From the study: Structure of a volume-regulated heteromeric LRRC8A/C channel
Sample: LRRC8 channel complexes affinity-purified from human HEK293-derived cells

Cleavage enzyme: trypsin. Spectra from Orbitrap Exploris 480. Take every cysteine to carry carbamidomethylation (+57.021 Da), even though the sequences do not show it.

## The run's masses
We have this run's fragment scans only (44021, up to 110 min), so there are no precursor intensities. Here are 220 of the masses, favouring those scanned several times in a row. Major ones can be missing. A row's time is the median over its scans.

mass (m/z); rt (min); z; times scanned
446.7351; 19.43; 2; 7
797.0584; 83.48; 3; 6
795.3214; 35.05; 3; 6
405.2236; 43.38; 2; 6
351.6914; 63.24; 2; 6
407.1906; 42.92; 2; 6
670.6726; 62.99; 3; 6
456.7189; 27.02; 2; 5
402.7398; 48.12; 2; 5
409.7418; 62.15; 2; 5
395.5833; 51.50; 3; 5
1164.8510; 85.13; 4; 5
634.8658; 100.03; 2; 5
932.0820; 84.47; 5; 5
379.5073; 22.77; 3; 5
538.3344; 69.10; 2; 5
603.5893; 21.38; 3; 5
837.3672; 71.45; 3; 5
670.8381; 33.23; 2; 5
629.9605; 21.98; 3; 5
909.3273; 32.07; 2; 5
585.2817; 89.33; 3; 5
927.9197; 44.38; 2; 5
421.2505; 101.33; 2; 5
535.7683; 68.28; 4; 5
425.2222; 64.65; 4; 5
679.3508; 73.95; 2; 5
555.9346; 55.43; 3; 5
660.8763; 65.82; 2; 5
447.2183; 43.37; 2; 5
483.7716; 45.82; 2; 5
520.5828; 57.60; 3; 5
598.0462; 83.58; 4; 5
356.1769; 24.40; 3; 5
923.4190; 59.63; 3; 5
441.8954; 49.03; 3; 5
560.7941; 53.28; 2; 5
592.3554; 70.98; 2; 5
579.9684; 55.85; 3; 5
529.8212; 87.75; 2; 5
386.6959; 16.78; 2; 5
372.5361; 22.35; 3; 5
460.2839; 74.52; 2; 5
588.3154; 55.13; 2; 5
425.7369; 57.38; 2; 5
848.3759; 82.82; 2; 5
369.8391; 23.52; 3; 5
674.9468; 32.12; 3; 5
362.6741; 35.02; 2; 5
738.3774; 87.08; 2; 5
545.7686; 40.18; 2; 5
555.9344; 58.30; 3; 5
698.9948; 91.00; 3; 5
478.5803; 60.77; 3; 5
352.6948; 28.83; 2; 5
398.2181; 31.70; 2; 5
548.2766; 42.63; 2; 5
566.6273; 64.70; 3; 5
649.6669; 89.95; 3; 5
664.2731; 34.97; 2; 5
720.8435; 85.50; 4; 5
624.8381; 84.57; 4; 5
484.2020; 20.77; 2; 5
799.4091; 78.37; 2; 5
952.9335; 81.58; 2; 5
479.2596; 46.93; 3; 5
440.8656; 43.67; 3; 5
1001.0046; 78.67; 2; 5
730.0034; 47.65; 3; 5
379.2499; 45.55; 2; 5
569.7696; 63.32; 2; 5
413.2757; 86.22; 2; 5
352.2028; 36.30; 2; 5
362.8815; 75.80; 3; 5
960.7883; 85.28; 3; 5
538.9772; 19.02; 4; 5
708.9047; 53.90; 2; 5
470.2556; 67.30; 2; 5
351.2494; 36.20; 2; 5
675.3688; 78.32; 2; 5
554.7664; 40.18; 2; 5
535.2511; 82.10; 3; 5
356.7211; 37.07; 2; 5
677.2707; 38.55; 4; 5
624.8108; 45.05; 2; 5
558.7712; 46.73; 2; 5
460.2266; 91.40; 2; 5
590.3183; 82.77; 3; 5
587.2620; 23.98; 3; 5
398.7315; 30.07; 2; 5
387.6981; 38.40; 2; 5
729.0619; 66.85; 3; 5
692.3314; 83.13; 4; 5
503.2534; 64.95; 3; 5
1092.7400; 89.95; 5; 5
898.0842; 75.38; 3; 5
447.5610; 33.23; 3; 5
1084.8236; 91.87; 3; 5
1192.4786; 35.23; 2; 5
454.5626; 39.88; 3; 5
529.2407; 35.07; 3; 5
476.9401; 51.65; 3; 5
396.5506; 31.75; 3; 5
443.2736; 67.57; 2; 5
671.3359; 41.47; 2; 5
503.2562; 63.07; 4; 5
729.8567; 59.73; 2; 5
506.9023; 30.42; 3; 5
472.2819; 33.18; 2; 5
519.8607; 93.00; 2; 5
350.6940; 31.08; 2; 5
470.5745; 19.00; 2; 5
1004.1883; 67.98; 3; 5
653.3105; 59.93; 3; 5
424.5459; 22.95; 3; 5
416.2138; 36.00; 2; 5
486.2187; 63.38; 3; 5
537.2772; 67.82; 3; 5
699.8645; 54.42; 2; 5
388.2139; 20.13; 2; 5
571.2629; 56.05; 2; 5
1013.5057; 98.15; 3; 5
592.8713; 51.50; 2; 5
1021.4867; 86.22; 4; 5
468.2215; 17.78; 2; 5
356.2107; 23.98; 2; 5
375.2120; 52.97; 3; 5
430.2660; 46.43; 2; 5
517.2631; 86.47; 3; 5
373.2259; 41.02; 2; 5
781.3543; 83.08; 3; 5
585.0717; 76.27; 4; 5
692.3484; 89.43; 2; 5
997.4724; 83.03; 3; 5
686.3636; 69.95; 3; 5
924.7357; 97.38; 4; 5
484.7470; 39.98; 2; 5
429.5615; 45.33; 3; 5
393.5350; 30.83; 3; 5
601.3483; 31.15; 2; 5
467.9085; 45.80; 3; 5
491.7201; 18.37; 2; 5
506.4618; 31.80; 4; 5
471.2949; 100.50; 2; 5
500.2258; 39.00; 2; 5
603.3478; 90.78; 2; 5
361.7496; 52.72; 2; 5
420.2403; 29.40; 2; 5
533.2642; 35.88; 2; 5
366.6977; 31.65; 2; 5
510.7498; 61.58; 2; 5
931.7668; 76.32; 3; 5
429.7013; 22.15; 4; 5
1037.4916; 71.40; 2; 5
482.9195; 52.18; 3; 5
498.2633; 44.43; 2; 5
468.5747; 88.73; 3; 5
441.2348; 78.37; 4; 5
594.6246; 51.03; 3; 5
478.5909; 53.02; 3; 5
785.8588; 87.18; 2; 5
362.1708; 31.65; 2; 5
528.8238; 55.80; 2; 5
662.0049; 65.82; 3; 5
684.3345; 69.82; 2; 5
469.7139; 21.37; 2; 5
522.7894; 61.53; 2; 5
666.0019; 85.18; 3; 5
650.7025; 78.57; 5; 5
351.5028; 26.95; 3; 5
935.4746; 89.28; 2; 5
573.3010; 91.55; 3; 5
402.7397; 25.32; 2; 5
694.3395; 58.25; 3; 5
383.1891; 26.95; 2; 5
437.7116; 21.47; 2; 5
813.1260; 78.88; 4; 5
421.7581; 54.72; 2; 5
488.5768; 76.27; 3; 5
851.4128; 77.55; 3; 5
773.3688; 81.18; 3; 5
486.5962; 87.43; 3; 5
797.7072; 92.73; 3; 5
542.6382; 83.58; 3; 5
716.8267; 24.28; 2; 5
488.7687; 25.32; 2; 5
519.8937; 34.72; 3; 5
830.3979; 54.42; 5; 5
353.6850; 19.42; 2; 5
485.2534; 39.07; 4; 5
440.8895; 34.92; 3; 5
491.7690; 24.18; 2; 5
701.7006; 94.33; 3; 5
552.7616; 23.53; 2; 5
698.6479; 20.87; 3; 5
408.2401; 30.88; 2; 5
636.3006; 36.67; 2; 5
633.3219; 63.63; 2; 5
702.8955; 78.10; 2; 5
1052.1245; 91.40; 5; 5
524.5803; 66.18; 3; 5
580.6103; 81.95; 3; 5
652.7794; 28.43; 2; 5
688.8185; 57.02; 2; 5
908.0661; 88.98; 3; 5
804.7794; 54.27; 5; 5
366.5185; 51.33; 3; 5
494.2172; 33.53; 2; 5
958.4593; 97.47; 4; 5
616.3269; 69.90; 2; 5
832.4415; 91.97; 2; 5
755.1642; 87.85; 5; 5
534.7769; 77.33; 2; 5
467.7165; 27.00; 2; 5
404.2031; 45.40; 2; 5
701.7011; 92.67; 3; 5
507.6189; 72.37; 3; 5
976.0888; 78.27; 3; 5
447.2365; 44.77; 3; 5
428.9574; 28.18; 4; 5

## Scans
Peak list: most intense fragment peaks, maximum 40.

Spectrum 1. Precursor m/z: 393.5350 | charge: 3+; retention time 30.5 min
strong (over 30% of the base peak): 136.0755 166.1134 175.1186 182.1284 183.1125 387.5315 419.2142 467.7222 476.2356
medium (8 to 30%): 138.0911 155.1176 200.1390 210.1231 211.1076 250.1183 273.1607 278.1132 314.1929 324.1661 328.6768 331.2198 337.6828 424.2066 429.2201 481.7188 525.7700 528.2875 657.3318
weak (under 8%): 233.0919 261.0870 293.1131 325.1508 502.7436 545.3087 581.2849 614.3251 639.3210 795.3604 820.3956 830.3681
Sequence: QVNYEVDRR
Conf.: 99%
Lower-ranked matches: n/a
Protein: Acetyl-CoA carboxylase 1 (ACACA, Q13085)
Fragment matches: {"y1": 175.1186, "y2": 331.2198, "y2^2": 166.1134, "y4^2": 273.1607, "y5^2": 337.6828, "y6^2": 419.2142, "y7^2": 476.2356, "y8^2": 525.7700, "b8^2": 502.7436, "y2-NH3": 314.1929, "y3-NH3": 429.2201, "y4-NH3": 528.2875, "y5-NH3": 657.3318, "y5-H2O^2": 328.6768, "y6-NH3": 820.3956, "y7-NH3^2": 467.7222, "b2-H2O": 210.1231, "b2-NH3": 211.1076, "b3-H2O": 324.1661, "b3-NH3": 325.1508, "b7-H2O": 830.3681, "a2": 200.1390, "parent-H2O^3": 387.5315, "int NY-CO": 250.1183, "int NY": 278.1132, "int YE": 293.1131, "imm Y": 136.0755}

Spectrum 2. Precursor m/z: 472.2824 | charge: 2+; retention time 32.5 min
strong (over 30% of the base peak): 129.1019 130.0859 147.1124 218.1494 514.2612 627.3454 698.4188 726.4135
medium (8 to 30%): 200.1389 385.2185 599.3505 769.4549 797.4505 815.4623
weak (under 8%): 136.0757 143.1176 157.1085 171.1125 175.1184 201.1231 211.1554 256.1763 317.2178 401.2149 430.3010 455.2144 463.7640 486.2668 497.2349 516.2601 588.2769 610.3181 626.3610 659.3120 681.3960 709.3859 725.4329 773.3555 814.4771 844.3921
Sequence: RVEELVAK
Conf.: 99%
Lower-ranked matches: n/a
Protein: Arginine and glutamate-rich protein 1 (ARGLU1, Q9NWB6)
Fragment matches: {"y1": 147.1124, "y2": 218.1494, "y3": 317.2178, "y4": 430.3010, "b2": 256.1763, "b3": 385.2185, "b4": 514.2612, "b5": 627.3454, "b6": 726.4135, "b7": 797.4505, "y1-H2O": 129.1019, "y1-NH3": 130.0859, "y2-H2O": 200.1389, "y2-NH3": 201.1231, "b4-NH3": 497.2349, "b5-NH3": 610.3181, "b6-NH3": 709.3859, "a4": 486.2668, "a5": 599.3505, "a6": 698.4188, "a7": 769.4549, "parent-NH3^2": 463.7640}
Further peaks fit a co-eluting peptide: VANASYYR (2+, m/z 472.23): b2 171.1125, y1 175.1184, y4 588.2769, y5 659.3120, y6 773.3555, y7 844.3921

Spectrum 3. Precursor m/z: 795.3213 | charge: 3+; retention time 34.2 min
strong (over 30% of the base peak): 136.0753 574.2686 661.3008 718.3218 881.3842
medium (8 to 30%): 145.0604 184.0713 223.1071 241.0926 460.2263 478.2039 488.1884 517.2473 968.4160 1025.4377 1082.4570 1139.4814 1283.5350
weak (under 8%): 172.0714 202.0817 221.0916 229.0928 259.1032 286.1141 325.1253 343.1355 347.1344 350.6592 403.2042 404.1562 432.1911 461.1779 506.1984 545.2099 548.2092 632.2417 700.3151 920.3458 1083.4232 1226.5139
Sequence: GGGGGGYGSGGSSYGSGGGSYGSGGGGGGGR
Conf.: 99%
Lower-ranked matches: n/a
Protein: Keratin, type II cytoskeletal 1 (KRT1, P04264) (or a close relative), a common contaminant
Fragment matches: {"y5": 403.2042, "y6": 460.2263, "y7": 517.2473, "y8": 574.2686, "y9": 661.3008, "y10": 718.3218, "y11": 881.3842, "y12": 968.4160, "y13": 1025.4377, "y14": 1082.4570, "y15": 1139.4814, "y16": 1226.5139, "y17": 1283.5350, "b3": 172.0714, "b4": 229.0928, "b5": 286.1141, "b6": 343.1355, "b7": 506.1984, "y10-H2O": 700.3151, "y10-H2O^2": 350.6592, "y11-H2O^2": 432.1911, "b6-H2O": 325.1253, "b7-H2O": 488.1884, "b8-H2O": 545.2099, "b9-H2O": 632.2417, "b13-H2O": 920.3458, "a7": 478.2039, "int GS": 145.0604, "int GSG-H2O": 184.0713, "int GSG": 202.0817, "int GY": 221.0916, "int GSGG": 259.1032, "imm Y": 136.0753}

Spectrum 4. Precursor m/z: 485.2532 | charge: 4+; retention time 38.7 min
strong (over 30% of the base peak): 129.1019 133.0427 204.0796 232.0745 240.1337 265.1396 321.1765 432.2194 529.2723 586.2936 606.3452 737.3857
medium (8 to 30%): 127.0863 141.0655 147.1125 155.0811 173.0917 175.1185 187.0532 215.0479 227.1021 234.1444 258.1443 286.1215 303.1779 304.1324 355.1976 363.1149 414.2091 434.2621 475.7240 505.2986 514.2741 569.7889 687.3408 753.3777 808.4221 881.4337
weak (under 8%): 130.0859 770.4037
Sequence: KEPPKEETAQLTGPEAGR
Conf.: 99%
Lower-ranked matches: n/a
Protein: Protein PRRC2A (PRRC2A, P48634)
Fragment matches: {"y1": 175.1185, "y3": 303.1779, "y4": 432.2194, "y5": 529.2723, "y5^2": 265.1396, "y6": 586.2936, "y7": 687.3408, "b2": 258.1443, "b3": 355.1976, "b10^2": 569.7889, "y4-H2O": 414.2091, "b2-H2O": 240.1337}
Further peaks fit a co-eluting peptide: CAMTALSSK (2+, m/z 484.73): y1 147.1125, b2 232.0745, y2 234.1444, y3 321.1765, b3 363.1149, y4 434.2621, y5 505.2986, y6 606.3452, y7 737.3857, y8 808.4221

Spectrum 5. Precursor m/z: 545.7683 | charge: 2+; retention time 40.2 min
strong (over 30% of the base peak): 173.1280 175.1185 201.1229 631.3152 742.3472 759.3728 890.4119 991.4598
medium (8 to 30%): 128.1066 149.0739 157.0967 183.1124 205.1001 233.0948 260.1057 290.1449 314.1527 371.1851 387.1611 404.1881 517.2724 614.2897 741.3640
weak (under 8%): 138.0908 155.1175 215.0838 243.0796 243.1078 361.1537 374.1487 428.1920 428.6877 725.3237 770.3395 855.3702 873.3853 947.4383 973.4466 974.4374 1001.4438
Sequence: VTMQNLNDR
Conf.: 99%
Lower-ranked matches: n/a
Protein: Keratin, type I cytoskeletal 10 (KRT10, P13645) (or a close relative), a common contaminant
Fragment matches: {"y1": 175.1185, "y2": 290.1449, "y3": 404.1881, "y4": 517.2724, "y5": 631.3152, "y6": 759.3728, "y7": 890.4119, "y8": 991.4598, "b2": 201.1229, "y3-NH3": 387.1611, "y5-NH3": 614.2897, "y6-H2O": 741.3640, "y6-NH3": 742.3472, "y6-H2O^2": 371.1851, "y7-NH3": 873.3853, "y8-H2O": 973.4466, "y8-NH3": 974.4374, "b2-H2O": 183.1124, "b3-H2O": 314.1527, "a2": 173.1280, "int TM-CO": 205.1001, "int TM-H2O": 215.0838, "int TM": 233.0948, "int QN": 243.1078, "int MQ": 260.1057, "int TMQ": 361.1537, "int MQN": 374.1487}

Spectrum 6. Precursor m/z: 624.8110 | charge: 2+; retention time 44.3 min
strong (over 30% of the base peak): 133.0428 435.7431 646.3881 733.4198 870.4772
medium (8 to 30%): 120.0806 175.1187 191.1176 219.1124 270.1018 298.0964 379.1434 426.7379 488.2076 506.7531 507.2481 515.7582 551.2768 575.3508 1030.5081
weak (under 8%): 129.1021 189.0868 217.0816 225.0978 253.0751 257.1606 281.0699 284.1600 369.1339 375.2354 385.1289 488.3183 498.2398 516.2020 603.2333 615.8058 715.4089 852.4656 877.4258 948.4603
Sequence: FACHSASLTVR
Conf.: 99%
Lower-ranked matches: n/a
Protein: Non-POU domain-containing octamer-binding protein (NONO, Q15233)
Fragment matches: {"y1": 175.1187, "y3": 375.2354, "y4": 488.3183, "y5": 575.3508, "y6": 646.3881, "y7": 733.4198, "y8": 870.4772, "y8^2": 435.7431, "y9": 1030.5081, "y9^2": 515.7582, "y10^2": 551.2768, "b2": 219.1124, "b3": 379.1434, "b4": 516.2020, "b5": 603.2333, "y2-NH3": 257.1606, "y7-H2O": 715.4089, "y8-H2O": 852.4656, "y8-H2O^2": 426.7379, "y9-H2O^2": 506.7531, "y9-NH3^2": 507.2481, "a2": 191.1176, "a4": 488.2076, "parent-H2O^2": 615.8058, "int HS": 225.0978, "int CH-CO": 270.1018, "int CH": 298.0964, "int ACH": 369.1339, "int CHS": 385.1289, "imm F": 120.0806, "imm C(cam)": 133.0428}

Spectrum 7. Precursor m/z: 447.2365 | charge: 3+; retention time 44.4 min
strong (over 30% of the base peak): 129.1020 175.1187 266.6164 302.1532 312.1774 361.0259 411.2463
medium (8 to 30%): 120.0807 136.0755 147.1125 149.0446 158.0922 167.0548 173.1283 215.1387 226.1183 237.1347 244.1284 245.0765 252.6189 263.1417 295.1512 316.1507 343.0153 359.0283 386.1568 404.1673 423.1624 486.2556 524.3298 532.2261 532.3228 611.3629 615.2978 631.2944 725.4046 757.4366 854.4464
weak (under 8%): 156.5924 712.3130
Sequence: KDEIENSIVHR
Conf.: 99%
Lower-ranked matches: n/a
Protein: U3 small nucleolar RNA-associated protein 6 homolog (UTP6, Q9NYH9)
Fragment matches: {"y1": 175.1187, "y2": 312.1774, "y2^2": 156.5924, "y3": 411.2463, "y4": 524.3298, "y5": 611.3629, "y6": 725.4046, "y7": 854.4464, "b2": 244.1284, "b4": 486.2556, "b5": 615.2978, "y1-NH3": 158.0922, "y2-NH3": 295.1512, "b2-H2O": 226.1183, "b6-NH3": 712.3130, "int VH": 237.1347, "int DE": 245.0765}

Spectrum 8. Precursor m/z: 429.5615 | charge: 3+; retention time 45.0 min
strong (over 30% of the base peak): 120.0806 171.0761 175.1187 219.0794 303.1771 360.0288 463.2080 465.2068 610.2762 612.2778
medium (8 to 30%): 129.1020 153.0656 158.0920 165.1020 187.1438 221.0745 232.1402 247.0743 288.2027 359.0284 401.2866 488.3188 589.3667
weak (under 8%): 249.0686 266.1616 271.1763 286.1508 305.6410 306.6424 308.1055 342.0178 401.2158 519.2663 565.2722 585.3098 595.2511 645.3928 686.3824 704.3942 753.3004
Sequence: HKSETDTSLIR
Conf.: 99%
Lower-ranked matches: n/a
Protein: T-complex protein 1 subunit zeta (CCT6A, P40227)
Fragment matches: {"y1": 175.1187, "y2": 288.2027, "y3": 401.2866, "y4": 488.3188, "y5": 589.3667, "y6": 704.3942, "b2": 266.1616, "y1-NH3": 158.0920, "y2-NH3": 271.1763, "y6-H2O": 686.3824, "b4-NH3": 465.2068, "b5-H2O": 565.2722}

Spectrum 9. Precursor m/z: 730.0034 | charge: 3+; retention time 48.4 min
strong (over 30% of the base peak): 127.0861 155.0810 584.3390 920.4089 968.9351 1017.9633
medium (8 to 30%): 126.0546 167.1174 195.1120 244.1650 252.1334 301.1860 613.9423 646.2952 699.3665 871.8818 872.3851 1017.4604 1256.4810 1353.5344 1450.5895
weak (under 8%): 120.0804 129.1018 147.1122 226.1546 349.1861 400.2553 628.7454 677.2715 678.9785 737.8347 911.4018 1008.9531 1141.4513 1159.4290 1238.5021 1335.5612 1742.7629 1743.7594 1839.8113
Sequence: GPPPPPGDENREMDDPSVGPK
Conf.: 99%
Lower-ranked matches: n/a
Protein: Splicing factor 3B subunit 2 (SF3B2, Q13435)
Fragment matches: {"y1": 147.1122, "y2": 244.1650, "y3": 301.1860, "y4": 400.2553, "y6": 584.3390, "y7": 699.3665, "y16": 1742.7629, "y16^2": 871.8818, "y17": 1839.8113, "y17^2": 920.4089, "y18^2": 968.9351, "y18^3": 646.2952, "y19^2": 1017.4604, "b2": 155.0810, "b3": 252.1334, "b4": 349.1861, "y1-H2O": 129.1018, "y2-H2O": 226.1546, "y17-H2O^2": 911.4018, "y19-NH3^2": 1008.9531, "a2": 127.0861, "int PP-CO": 167.1174, "int PP": 195.1120, "y16^2 M+1": 872.3851, "y19^2 M+1": 1017.9633, "y16 M+1": 1743.7594}

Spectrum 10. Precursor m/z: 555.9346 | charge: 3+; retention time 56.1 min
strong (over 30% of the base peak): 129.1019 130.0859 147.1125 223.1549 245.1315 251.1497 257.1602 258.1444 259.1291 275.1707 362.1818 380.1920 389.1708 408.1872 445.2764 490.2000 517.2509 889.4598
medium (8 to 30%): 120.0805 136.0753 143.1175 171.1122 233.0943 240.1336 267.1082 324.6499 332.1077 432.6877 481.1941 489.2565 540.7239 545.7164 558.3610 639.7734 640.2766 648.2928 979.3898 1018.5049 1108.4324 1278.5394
Sequence: HIEHMESDELGLQK
Conf.: 99%
Lower-ranked matches: n/a
Protein: E3 ubiquitin-protein ligase BRE1B (RNF40, O75150)
Fragment matches: {"y1": 147.1125, "y2": 275.1707, "y4": 445.2764, "y5": 558.3610, "y8": 889.4598, "y9": 1018.5049, "b2": 251.1497, "b3": 380.1920, "b4": 517.2509, "b4^2": 259.1291, "b5": 648.2928, "b5^2": 324.6499, "b6^2": 389.1708, "b7^2": 432.6877, "b8": 979.3898, "b8^2": 490.2000, "b9": 1108.4324, "b11": 1278.5394, "b11^2": 639.7734, "y1-H2O": 129.1019, "y1-NH3": 130.0859, "y2-H2O": 257.1602, "y2-NH3": 258.1444, "b3-H2O": 362.1818, "b8-H2O^2": 481.1941, "b9-H2O^2": 545.7164, "a2": 223.1549, "a4": 489.2565, "int LG-CO": 143.1175, "int LG": 171.1122, "int EH": 267.1082, "int ESD": 332.1077, "b11^2 M+1": 640.2766}

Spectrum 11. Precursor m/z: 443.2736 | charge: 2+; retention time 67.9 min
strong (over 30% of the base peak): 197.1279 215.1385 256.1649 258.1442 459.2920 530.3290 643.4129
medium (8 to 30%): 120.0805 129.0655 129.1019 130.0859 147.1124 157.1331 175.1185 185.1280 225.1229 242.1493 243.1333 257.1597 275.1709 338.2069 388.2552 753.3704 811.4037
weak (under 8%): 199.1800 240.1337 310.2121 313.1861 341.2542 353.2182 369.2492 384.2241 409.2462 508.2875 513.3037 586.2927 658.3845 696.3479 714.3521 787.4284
Sequence: ELLAALQK
Conf.: 99%
Lower-ranked matches: n/a
Protein: Calcium homeostasis endoplasmic reticulum protein (CHERP, Q8IWX8)
Fragment matches: {"y1": 147.1124, "y2": 275.1709, "y3": 388.2552, "y4": 459.2920, "y5": 530.3290, "y6": 643.4129, "b2": 243.1333, "y1-H2O": 129.1019, "y1-NH3": 130.0859, "y2-H2O": 257.1597, "y2-NH3": 258.1442, "y5-NH3": 513.3037, "b2-H2O": 225.1229, "b3-H2O": 338.2069, "b4-H2O": 409.2462, "a2": 215.1385, "int LA-CO": 157.1331, "int LA": 185.1280, "int LQ": 242.1493, "int LAA": 256.1649, "int ALQ": 313.1861, "int LLAA": 369.2492, "int AALQ": 384.2241}

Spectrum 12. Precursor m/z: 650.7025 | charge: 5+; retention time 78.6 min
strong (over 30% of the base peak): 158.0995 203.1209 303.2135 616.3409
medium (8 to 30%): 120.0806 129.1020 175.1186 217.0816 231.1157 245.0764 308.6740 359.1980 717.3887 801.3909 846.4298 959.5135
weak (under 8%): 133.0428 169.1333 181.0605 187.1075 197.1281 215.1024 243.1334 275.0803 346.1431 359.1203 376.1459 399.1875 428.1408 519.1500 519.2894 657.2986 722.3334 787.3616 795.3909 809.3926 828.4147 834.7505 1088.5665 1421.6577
Sequence: MVDENCVGFDHTVKPVSDMELETPTDKR
Conf.: 90%
Lower-ranked matches: n/a
Protein: Multifunctional protein CAD (CAD, P27708)
Fragment matches: {"y1": 175.1186, "y2": 303.2135, "y4": 519.2894, "y5": 616.3409, "y5^2": 308.6740, "y6": 717.3887, "y6^2": 359.1980, "y7": 846.4298, "y8": 959.5135, "y9": 1088.5665, "y12": 1421.6577, "y14^2": 809.3926, "y21^3": 801.3909, "b2": 231.1157, "b3": 346.1431, "y7-H2O": 828.4147, "a2": 203.1209, "int PV-CO": 169.1333, "int VS": 187.1075, "int PV": 197.1281, "int VD": 215.1024, "int TD": 217.0816, "int EL": 243.1334, "int DE": 245.0764, "int NC": 275.0803, "int DEN": 359.1203, "int PVSD": 399.1875, "int DENC": 519.1500, "imm F": 120.0806, "imm C(cam)": 133.0428}

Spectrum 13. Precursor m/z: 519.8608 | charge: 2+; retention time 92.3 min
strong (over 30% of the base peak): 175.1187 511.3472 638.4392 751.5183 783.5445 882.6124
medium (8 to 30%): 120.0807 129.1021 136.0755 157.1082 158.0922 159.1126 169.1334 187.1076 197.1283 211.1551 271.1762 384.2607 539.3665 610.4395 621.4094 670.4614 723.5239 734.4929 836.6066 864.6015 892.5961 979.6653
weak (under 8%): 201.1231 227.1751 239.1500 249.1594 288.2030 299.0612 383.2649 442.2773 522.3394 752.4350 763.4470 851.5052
Sequence: RVLGLVLLR
Conf.: 99%
Lower-ranked matches: n/a
Protein: Small nuclear ribonucleoprotein-associated proteins B and B' (SNRPB, P14678) (or a close relative)
Fragment matches: {"y1": 175.1187, "y2": 288.2030, "y6": 670.4614, "y7": 783.5445, "y8": 882.6124, "b5": 539.3665, "b6": 638.4392, "b7": 751.5183, "b8": 864.6015, "y1-H2O": 157.1082, "y1-NH3": 158.0922, "y2-NH3": 271.1762, "y3-NH3": 384.2607, "b2-NH3": 239.1500, "b5-NH3": 522.3394, "b6-NH3": 621.4094, "b7-NH3": 734.4929, "a6": 610.4395, "a7": 723.5239, "a8": 836.6066, "parent-NH3^2": 511.3472, "int LL": 227.1751, "int VLGL": 383.2649}

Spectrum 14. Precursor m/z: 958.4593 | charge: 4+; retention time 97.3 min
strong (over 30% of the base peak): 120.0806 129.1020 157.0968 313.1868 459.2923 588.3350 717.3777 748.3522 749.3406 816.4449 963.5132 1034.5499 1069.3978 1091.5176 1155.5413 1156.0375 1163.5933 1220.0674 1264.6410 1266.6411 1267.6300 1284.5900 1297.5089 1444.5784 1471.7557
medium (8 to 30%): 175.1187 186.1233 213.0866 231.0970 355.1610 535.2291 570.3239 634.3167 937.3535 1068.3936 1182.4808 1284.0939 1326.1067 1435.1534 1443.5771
Sequence: NGSFWRPPPLNPYLHGMSEEQETEAFVEEPSKK
Conf.: 90%
Lower-ranked matches: n/a
Protein: U2 snRNP-associated SURP motif-containing protein (U2SURP, O15042)
Fragment matches: {"y4": 459.2923, "y5": 588.3350, "y6": 717.3777, "y7": 816.4449, "y8": 963.5132, "y9": 1034.5499, "y10": 1163.5933, "y11": 1264.6410, "b6": 748.3522, "b11": 1266.6411, "b20^2": 1155.5413, "b22^2": 1284.0939, "y1-H2O": 129.1020, "y5-H2O": 570.3239, "b23-NH3^2": 1326.1067, "int ET-H2O": 213.0866, "int ET": 231.0970, "int PSK": 313.1868, "imm F": 120.0806, "b20^2 M+1": 1156.0375, "b22^2 M+1": 1284.5900}

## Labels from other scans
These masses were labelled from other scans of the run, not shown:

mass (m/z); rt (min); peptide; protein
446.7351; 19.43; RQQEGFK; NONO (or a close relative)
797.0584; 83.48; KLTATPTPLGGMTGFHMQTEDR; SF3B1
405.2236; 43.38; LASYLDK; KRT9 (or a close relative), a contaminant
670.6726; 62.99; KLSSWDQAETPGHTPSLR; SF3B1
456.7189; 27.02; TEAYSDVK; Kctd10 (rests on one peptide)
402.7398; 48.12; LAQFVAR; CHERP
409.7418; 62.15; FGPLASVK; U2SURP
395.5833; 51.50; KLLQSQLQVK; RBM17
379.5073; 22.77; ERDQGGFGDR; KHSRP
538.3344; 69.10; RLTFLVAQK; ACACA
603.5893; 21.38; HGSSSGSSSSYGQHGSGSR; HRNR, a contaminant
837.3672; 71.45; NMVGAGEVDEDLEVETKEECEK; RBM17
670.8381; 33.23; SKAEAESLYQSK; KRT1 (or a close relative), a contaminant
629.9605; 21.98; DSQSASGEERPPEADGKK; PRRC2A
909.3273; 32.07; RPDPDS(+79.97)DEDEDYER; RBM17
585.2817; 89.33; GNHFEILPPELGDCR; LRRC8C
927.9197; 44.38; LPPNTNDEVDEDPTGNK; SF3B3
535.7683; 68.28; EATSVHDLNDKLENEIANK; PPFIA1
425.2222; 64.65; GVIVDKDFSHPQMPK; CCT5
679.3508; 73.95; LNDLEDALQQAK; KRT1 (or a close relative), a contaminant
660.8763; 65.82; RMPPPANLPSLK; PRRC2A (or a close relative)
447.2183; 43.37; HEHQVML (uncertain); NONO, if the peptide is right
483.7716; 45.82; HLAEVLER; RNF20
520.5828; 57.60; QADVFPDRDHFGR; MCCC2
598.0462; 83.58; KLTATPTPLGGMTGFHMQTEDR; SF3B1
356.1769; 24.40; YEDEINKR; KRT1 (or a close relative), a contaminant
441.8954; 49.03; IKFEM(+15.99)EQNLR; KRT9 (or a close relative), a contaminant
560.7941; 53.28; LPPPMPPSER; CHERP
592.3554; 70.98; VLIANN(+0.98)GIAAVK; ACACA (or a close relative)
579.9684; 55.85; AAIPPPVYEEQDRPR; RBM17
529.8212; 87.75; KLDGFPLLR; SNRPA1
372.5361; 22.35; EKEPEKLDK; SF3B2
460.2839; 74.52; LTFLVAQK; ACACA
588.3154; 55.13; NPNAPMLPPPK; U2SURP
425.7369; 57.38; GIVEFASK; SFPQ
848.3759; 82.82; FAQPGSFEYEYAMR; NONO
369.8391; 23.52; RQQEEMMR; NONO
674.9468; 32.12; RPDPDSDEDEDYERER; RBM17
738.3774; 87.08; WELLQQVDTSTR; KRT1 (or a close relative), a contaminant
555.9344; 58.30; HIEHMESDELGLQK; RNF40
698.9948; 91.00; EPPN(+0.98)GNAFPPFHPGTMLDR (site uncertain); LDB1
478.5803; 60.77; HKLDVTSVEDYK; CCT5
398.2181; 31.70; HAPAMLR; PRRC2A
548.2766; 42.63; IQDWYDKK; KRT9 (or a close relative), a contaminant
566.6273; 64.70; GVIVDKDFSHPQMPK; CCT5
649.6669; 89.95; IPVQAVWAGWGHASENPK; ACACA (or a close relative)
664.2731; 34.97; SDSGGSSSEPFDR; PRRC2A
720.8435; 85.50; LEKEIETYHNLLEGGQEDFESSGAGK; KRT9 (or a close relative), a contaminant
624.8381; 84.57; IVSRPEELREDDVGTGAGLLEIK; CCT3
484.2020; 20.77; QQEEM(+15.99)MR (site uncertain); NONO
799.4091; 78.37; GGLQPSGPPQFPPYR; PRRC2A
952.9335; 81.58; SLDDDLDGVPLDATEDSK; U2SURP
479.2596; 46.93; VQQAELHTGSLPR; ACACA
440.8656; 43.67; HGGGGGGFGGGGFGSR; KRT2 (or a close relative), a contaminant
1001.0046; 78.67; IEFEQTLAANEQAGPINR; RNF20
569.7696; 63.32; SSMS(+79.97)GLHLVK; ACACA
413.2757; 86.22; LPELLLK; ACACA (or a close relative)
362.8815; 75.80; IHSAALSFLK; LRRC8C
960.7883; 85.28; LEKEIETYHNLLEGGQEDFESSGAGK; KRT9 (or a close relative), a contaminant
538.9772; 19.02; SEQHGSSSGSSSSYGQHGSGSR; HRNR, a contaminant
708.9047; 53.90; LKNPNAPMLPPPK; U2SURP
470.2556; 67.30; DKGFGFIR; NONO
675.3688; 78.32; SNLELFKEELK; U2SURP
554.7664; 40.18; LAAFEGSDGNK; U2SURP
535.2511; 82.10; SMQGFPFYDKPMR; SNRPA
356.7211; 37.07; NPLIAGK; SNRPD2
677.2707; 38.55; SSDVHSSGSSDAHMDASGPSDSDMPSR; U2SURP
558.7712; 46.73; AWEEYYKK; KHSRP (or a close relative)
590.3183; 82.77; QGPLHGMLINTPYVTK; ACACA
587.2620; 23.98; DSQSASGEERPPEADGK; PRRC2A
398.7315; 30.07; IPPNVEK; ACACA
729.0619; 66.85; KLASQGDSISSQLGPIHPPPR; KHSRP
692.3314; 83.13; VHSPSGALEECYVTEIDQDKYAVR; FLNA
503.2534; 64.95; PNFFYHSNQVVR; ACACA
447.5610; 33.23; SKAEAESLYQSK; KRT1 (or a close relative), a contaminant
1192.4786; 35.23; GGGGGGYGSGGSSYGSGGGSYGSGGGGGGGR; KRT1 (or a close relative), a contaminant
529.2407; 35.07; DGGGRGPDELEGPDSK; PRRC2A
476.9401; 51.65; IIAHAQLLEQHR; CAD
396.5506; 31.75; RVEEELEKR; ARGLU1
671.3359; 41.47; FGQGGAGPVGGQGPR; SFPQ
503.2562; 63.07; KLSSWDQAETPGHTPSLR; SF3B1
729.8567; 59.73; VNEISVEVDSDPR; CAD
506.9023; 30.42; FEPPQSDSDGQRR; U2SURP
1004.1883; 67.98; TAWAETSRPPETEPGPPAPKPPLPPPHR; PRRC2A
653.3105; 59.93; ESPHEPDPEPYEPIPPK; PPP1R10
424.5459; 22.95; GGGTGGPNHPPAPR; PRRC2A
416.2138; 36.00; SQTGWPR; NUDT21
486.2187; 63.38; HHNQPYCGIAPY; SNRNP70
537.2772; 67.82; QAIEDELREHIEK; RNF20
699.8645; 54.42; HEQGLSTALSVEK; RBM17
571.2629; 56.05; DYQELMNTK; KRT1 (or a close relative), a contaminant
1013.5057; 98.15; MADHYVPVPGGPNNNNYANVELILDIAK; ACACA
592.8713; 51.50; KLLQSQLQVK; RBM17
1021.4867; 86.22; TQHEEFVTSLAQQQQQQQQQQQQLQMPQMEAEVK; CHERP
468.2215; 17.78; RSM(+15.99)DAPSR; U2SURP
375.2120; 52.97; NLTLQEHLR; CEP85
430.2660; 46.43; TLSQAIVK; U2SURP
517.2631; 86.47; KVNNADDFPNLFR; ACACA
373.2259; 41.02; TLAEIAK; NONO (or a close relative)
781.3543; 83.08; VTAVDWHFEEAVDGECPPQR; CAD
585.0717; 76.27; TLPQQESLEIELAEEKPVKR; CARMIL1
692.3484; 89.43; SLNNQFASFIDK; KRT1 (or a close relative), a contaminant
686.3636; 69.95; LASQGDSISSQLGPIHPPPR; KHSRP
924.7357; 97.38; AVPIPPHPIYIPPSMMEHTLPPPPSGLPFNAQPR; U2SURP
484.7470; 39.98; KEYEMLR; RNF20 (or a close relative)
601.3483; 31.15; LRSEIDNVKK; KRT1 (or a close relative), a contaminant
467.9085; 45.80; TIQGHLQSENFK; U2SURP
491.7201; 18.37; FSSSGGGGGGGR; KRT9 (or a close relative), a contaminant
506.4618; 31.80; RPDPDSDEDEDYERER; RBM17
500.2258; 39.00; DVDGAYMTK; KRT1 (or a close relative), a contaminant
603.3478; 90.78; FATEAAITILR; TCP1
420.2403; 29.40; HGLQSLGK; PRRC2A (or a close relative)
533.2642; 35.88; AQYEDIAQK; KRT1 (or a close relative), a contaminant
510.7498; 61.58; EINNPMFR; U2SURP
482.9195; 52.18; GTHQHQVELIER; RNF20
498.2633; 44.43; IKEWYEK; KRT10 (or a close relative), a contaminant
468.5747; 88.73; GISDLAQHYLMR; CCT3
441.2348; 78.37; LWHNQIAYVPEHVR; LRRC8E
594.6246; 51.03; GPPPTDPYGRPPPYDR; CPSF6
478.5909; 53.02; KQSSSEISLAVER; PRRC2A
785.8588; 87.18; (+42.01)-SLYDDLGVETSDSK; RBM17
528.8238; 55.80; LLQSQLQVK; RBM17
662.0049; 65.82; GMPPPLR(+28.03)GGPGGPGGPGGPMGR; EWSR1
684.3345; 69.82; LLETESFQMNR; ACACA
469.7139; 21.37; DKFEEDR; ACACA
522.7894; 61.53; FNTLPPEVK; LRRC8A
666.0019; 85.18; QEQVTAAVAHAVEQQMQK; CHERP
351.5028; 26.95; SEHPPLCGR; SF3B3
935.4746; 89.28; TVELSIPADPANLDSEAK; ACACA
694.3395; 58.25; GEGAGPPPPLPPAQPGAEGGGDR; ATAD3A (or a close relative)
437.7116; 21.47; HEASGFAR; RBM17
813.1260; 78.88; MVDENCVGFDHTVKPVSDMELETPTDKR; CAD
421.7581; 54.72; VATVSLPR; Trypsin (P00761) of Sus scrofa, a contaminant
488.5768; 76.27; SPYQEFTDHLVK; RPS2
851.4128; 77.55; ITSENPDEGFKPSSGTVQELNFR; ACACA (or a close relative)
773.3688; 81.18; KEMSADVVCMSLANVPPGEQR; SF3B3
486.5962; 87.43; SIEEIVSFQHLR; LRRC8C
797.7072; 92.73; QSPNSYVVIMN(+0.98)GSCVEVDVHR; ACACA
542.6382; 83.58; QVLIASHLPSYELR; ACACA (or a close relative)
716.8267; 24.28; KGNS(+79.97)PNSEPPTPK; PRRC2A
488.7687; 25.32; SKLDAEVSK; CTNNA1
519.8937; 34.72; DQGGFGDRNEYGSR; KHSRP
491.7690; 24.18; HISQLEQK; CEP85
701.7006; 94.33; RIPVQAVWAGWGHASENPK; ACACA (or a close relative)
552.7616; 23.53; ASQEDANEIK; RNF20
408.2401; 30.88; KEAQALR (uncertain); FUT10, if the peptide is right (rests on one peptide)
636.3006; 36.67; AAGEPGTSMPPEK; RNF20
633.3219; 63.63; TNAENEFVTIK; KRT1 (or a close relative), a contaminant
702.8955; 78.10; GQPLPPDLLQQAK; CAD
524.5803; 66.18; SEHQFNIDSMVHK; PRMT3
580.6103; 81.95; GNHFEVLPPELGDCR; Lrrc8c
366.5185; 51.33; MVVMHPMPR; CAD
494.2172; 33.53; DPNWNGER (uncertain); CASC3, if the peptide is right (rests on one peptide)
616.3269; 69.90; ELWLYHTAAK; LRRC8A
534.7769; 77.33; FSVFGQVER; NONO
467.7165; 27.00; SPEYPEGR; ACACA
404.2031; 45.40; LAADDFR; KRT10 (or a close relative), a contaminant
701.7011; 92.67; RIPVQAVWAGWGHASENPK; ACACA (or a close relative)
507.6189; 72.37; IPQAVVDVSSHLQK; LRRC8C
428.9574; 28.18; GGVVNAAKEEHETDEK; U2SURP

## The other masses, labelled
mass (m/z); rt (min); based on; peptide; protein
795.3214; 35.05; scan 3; GGGGGGYGSGGSSYGSGGGSYGSGGGGGGGR; KRT1 (or a close relative), a contaminant
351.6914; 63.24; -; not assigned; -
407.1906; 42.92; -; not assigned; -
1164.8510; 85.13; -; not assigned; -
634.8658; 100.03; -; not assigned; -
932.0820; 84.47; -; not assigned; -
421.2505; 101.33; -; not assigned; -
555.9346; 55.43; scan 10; HIEHMESDELGLQK; RNF40
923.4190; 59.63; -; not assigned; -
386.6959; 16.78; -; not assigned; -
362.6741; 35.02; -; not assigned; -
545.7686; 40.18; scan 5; VTMQNLNDR; KRT10 (or a close relative), a contaminant
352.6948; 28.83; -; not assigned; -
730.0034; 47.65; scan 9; GPPPPPGDENREMDDPSVGPK; SF3B2
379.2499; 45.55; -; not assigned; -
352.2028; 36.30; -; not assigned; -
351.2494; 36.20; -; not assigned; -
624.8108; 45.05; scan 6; FACHSASLTVR; NONO
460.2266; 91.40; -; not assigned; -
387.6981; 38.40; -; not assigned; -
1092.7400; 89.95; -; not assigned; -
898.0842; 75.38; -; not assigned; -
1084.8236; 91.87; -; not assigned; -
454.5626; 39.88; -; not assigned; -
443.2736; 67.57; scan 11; ELLAALQK; CHERP
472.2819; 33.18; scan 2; RVEELVAK; ARGLU1
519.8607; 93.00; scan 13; RVLGLVLLR; SNRPB (or a close relative)
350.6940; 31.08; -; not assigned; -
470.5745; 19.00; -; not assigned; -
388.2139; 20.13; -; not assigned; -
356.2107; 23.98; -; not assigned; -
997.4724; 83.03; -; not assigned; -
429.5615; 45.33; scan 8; HKSETDTSLIR; CCT6A
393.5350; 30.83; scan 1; QVNYEVDRR; ACACA
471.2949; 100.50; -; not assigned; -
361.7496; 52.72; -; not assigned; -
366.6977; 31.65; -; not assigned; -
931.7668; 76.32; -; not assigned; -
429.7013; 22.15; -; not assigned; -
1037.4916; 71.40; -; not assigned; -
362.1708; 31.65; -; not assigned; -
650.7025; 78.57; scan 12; MVDENCVGFDHTVKPVSDMELETPTDKR; CAD
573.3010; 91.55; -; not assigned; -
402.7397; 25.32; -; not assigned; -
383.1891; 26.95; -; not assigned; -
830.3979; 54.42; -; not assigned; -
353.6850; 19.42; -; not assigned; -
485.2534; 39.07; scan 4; KEPPKEETAQLTGPEAGR; PRRC2A
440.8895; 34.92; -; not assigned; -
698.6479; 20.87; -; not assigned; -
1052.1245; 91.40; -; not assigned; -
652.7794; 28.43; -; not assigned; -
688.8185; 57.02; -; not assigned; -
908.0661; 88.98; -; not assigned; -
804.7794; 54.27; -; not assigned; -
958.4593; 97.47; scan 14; NGSFWRPPPLNPYLHGMSEEQETEAFVEEPSKK; U2SURP
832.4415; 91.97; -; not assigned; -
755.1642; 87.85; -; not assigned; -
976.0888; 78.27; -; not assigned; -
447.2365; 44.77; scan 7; KDEIENSIVHR; UTP6

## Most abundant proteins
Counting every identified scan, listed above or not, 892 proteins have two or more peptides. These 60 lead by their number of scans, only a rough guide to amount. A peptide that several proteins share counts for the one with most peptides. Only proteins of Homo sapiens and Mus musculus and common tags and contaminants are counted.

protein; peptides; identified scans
Acetyl-CoA carboxylase 1 (ACACA, Q13085); 363; 1708
U2 snRNP-associated SURP motif-containing protein (U2SURP, O15042); 116; 735
Keratin, type II cytoskeletal 1 (KRT1, P04264), a common contaminant; 80; 629
Protein PRRC2A (PRRC2A, P48634); 107; 626
Calcium homeostasis endoplasmic reticulum protein (CHERP, Q8IWX8); 68; 549
Splicing factor, proline- and glutamine-rich (SFPQ, P23246); 63; 547
Keratin, type I cytoskeletal 9 (KRT9, P35527), a common contaminant; 79; 472
Non-POU domain-containing octamer-binding protein (NONO, Q15233); 51; 464
E3 ubiquitin-protein ligase BRE1A (RNF20, Q5VTR2); 102; 375
Multifunctional protein CAD (CAD, P27708); 131; 343
Splicing factor 3B subunit 1 (SF3B1, O75533); 102; 303
Splicing factor 45 (RBM17, Q96I25); 55; 295
Far upstream element-binding protein 2 (KHSRP, Q92945); 59; 276
Volume-regulated anion channel subunit LRRC8C (LRRC8C, Q8TDW0); 78; 257
Keratin, type I cytoskeletal 10 (KRT10, P13645), a common contaminant; 47; 256
E3 ubiquitin-protein ligase BRE1B (RNF40, O75150); 73; 251
Filamin-A (FLNA, P21333); 124; 250
Splicing factor 3B subunit 3 (SF3B3, Q15393); 90; 236
Volume-regulated anion channel subunit LRRC8A (LRRC8A, Q8IWT6); 67; 231
F-actin-uncapping protein LRRC16A (CARMIL1, Q5VZK9); 100; 208
Fatty acid synthase (FASN, P49327); 105; 181
Liprin-alpha-1 (PPFIA1, Q13136); 55; 180
Centrosomal protein of 85 kDa (CEP85, Q6P2H3); 55; 179
Splicing factor 3B subunit 2 (SF3B2, Q13435); 57; 167
Pre-mRNA-processing-splicing factor 8 (PRPF8, Q6P2Q9); 99; 163
Keratin, type II cytoskeletal 2 epidermal (KRT2, P35908), a common contaminant; 41; 152
U1 small nuclear ribonucleoprotein 70 kDa (SNRNP70, P08621); 28; 134
Volume-regulated anion channel subunit LRRC8D (LRRC8D, Q7L1W4); 56; 133
Propionyl-CoA carboxylase alpha chain, mitochondrial (PCCA, P05165); 55; 133
Protein arginine N-methyltransferase 3 (PRMT3, O60678); 42; 133
Heat shock 70 kDa protein 1A (HSPA1A, P0DMV8); 34; 126
Small ribosomal subunit protein uS5 (RPS2, P15880); 23; 126
Hornerin (HRNR, Q86YZ3), a common contaminant; 19; 123
RNA-binding protein EWS (EWSR1, Q01844); 15; 117
Myosin-10 (MYH10, P35580); 92; 113
T-complex protein 1 subunit gamma (CCT3, P49368); 48; 113
T-complex protein 1 subunit epsilon (CCT5, P48643); 41; 110
T-complex protein 1 subunit beta (CCT2, P78371); 41; 109
Heat shock cognate 71 kDa protein (HSPA8, P11142); 42; 106
Ubiquitin carboxyl-terminal hydrolase 9X (USP9X, Q93008); 75; 105
Desmoplakin (DSP, P15924); 90; 104
T-complex protein 1 subunit alpha (TCP1, P17987); 39; 102
U5 small nuclear ribonucleoprotein 200 kDa helicase (SNRNP200, O75643); 78; 101
Propionyl-CoA carboxylase beta chain, mitochondrial (PCCB, P05166); 36; 98
Volume-regulated anion channel subunit LRRC8E (LRRC8E, Q6NSJ5); 42; 96
Splicing factor 3A subunit 1 (SF3A1, Q15459); 42; 96
Epiplakin (EPPK1, P58107); 77; 94
T-complex protein 1 subunit theta (CCT8, P50990); 46; 93
Methylcrotonoyl-CoA carboxylase beta chain, mitochondrial (MCCC2, Q9HCC0); 38; 93
Peroxisomal multifunctional enzyme type 2 (HSD17B4, P51659); 42; 91
116 kDa U5 small nuclear ribonucleoprotein component (EFTUD2, Q15029); 49; 87
Syndetin (VPS50, Q96JG6); 52; 84
Kanadaptin (SLC4A1AP, Q9BWU0); 40; 83
Transducin-like enhancer protein 3 (TLE3, Q04726); 35; 82
Kinesin-like protein KIF1A (KIF1A, Q12756); 54; 81
17S U2 SnRNP complex component HTATSF1 (HTATSF1, O43719); 43; 81
Cytoplasmic dynein 1 heavy chain 1 (DYNC1H1, Q14204); 78; 80
Kinetochore protein NDC80 homolog (NDC80, O14777); 46; 78
Alpha-taxilin (TXLNA, P40222); 35; 78
Splicing factor 3A subunit 3 (SF3A3, Q12874); 33; 77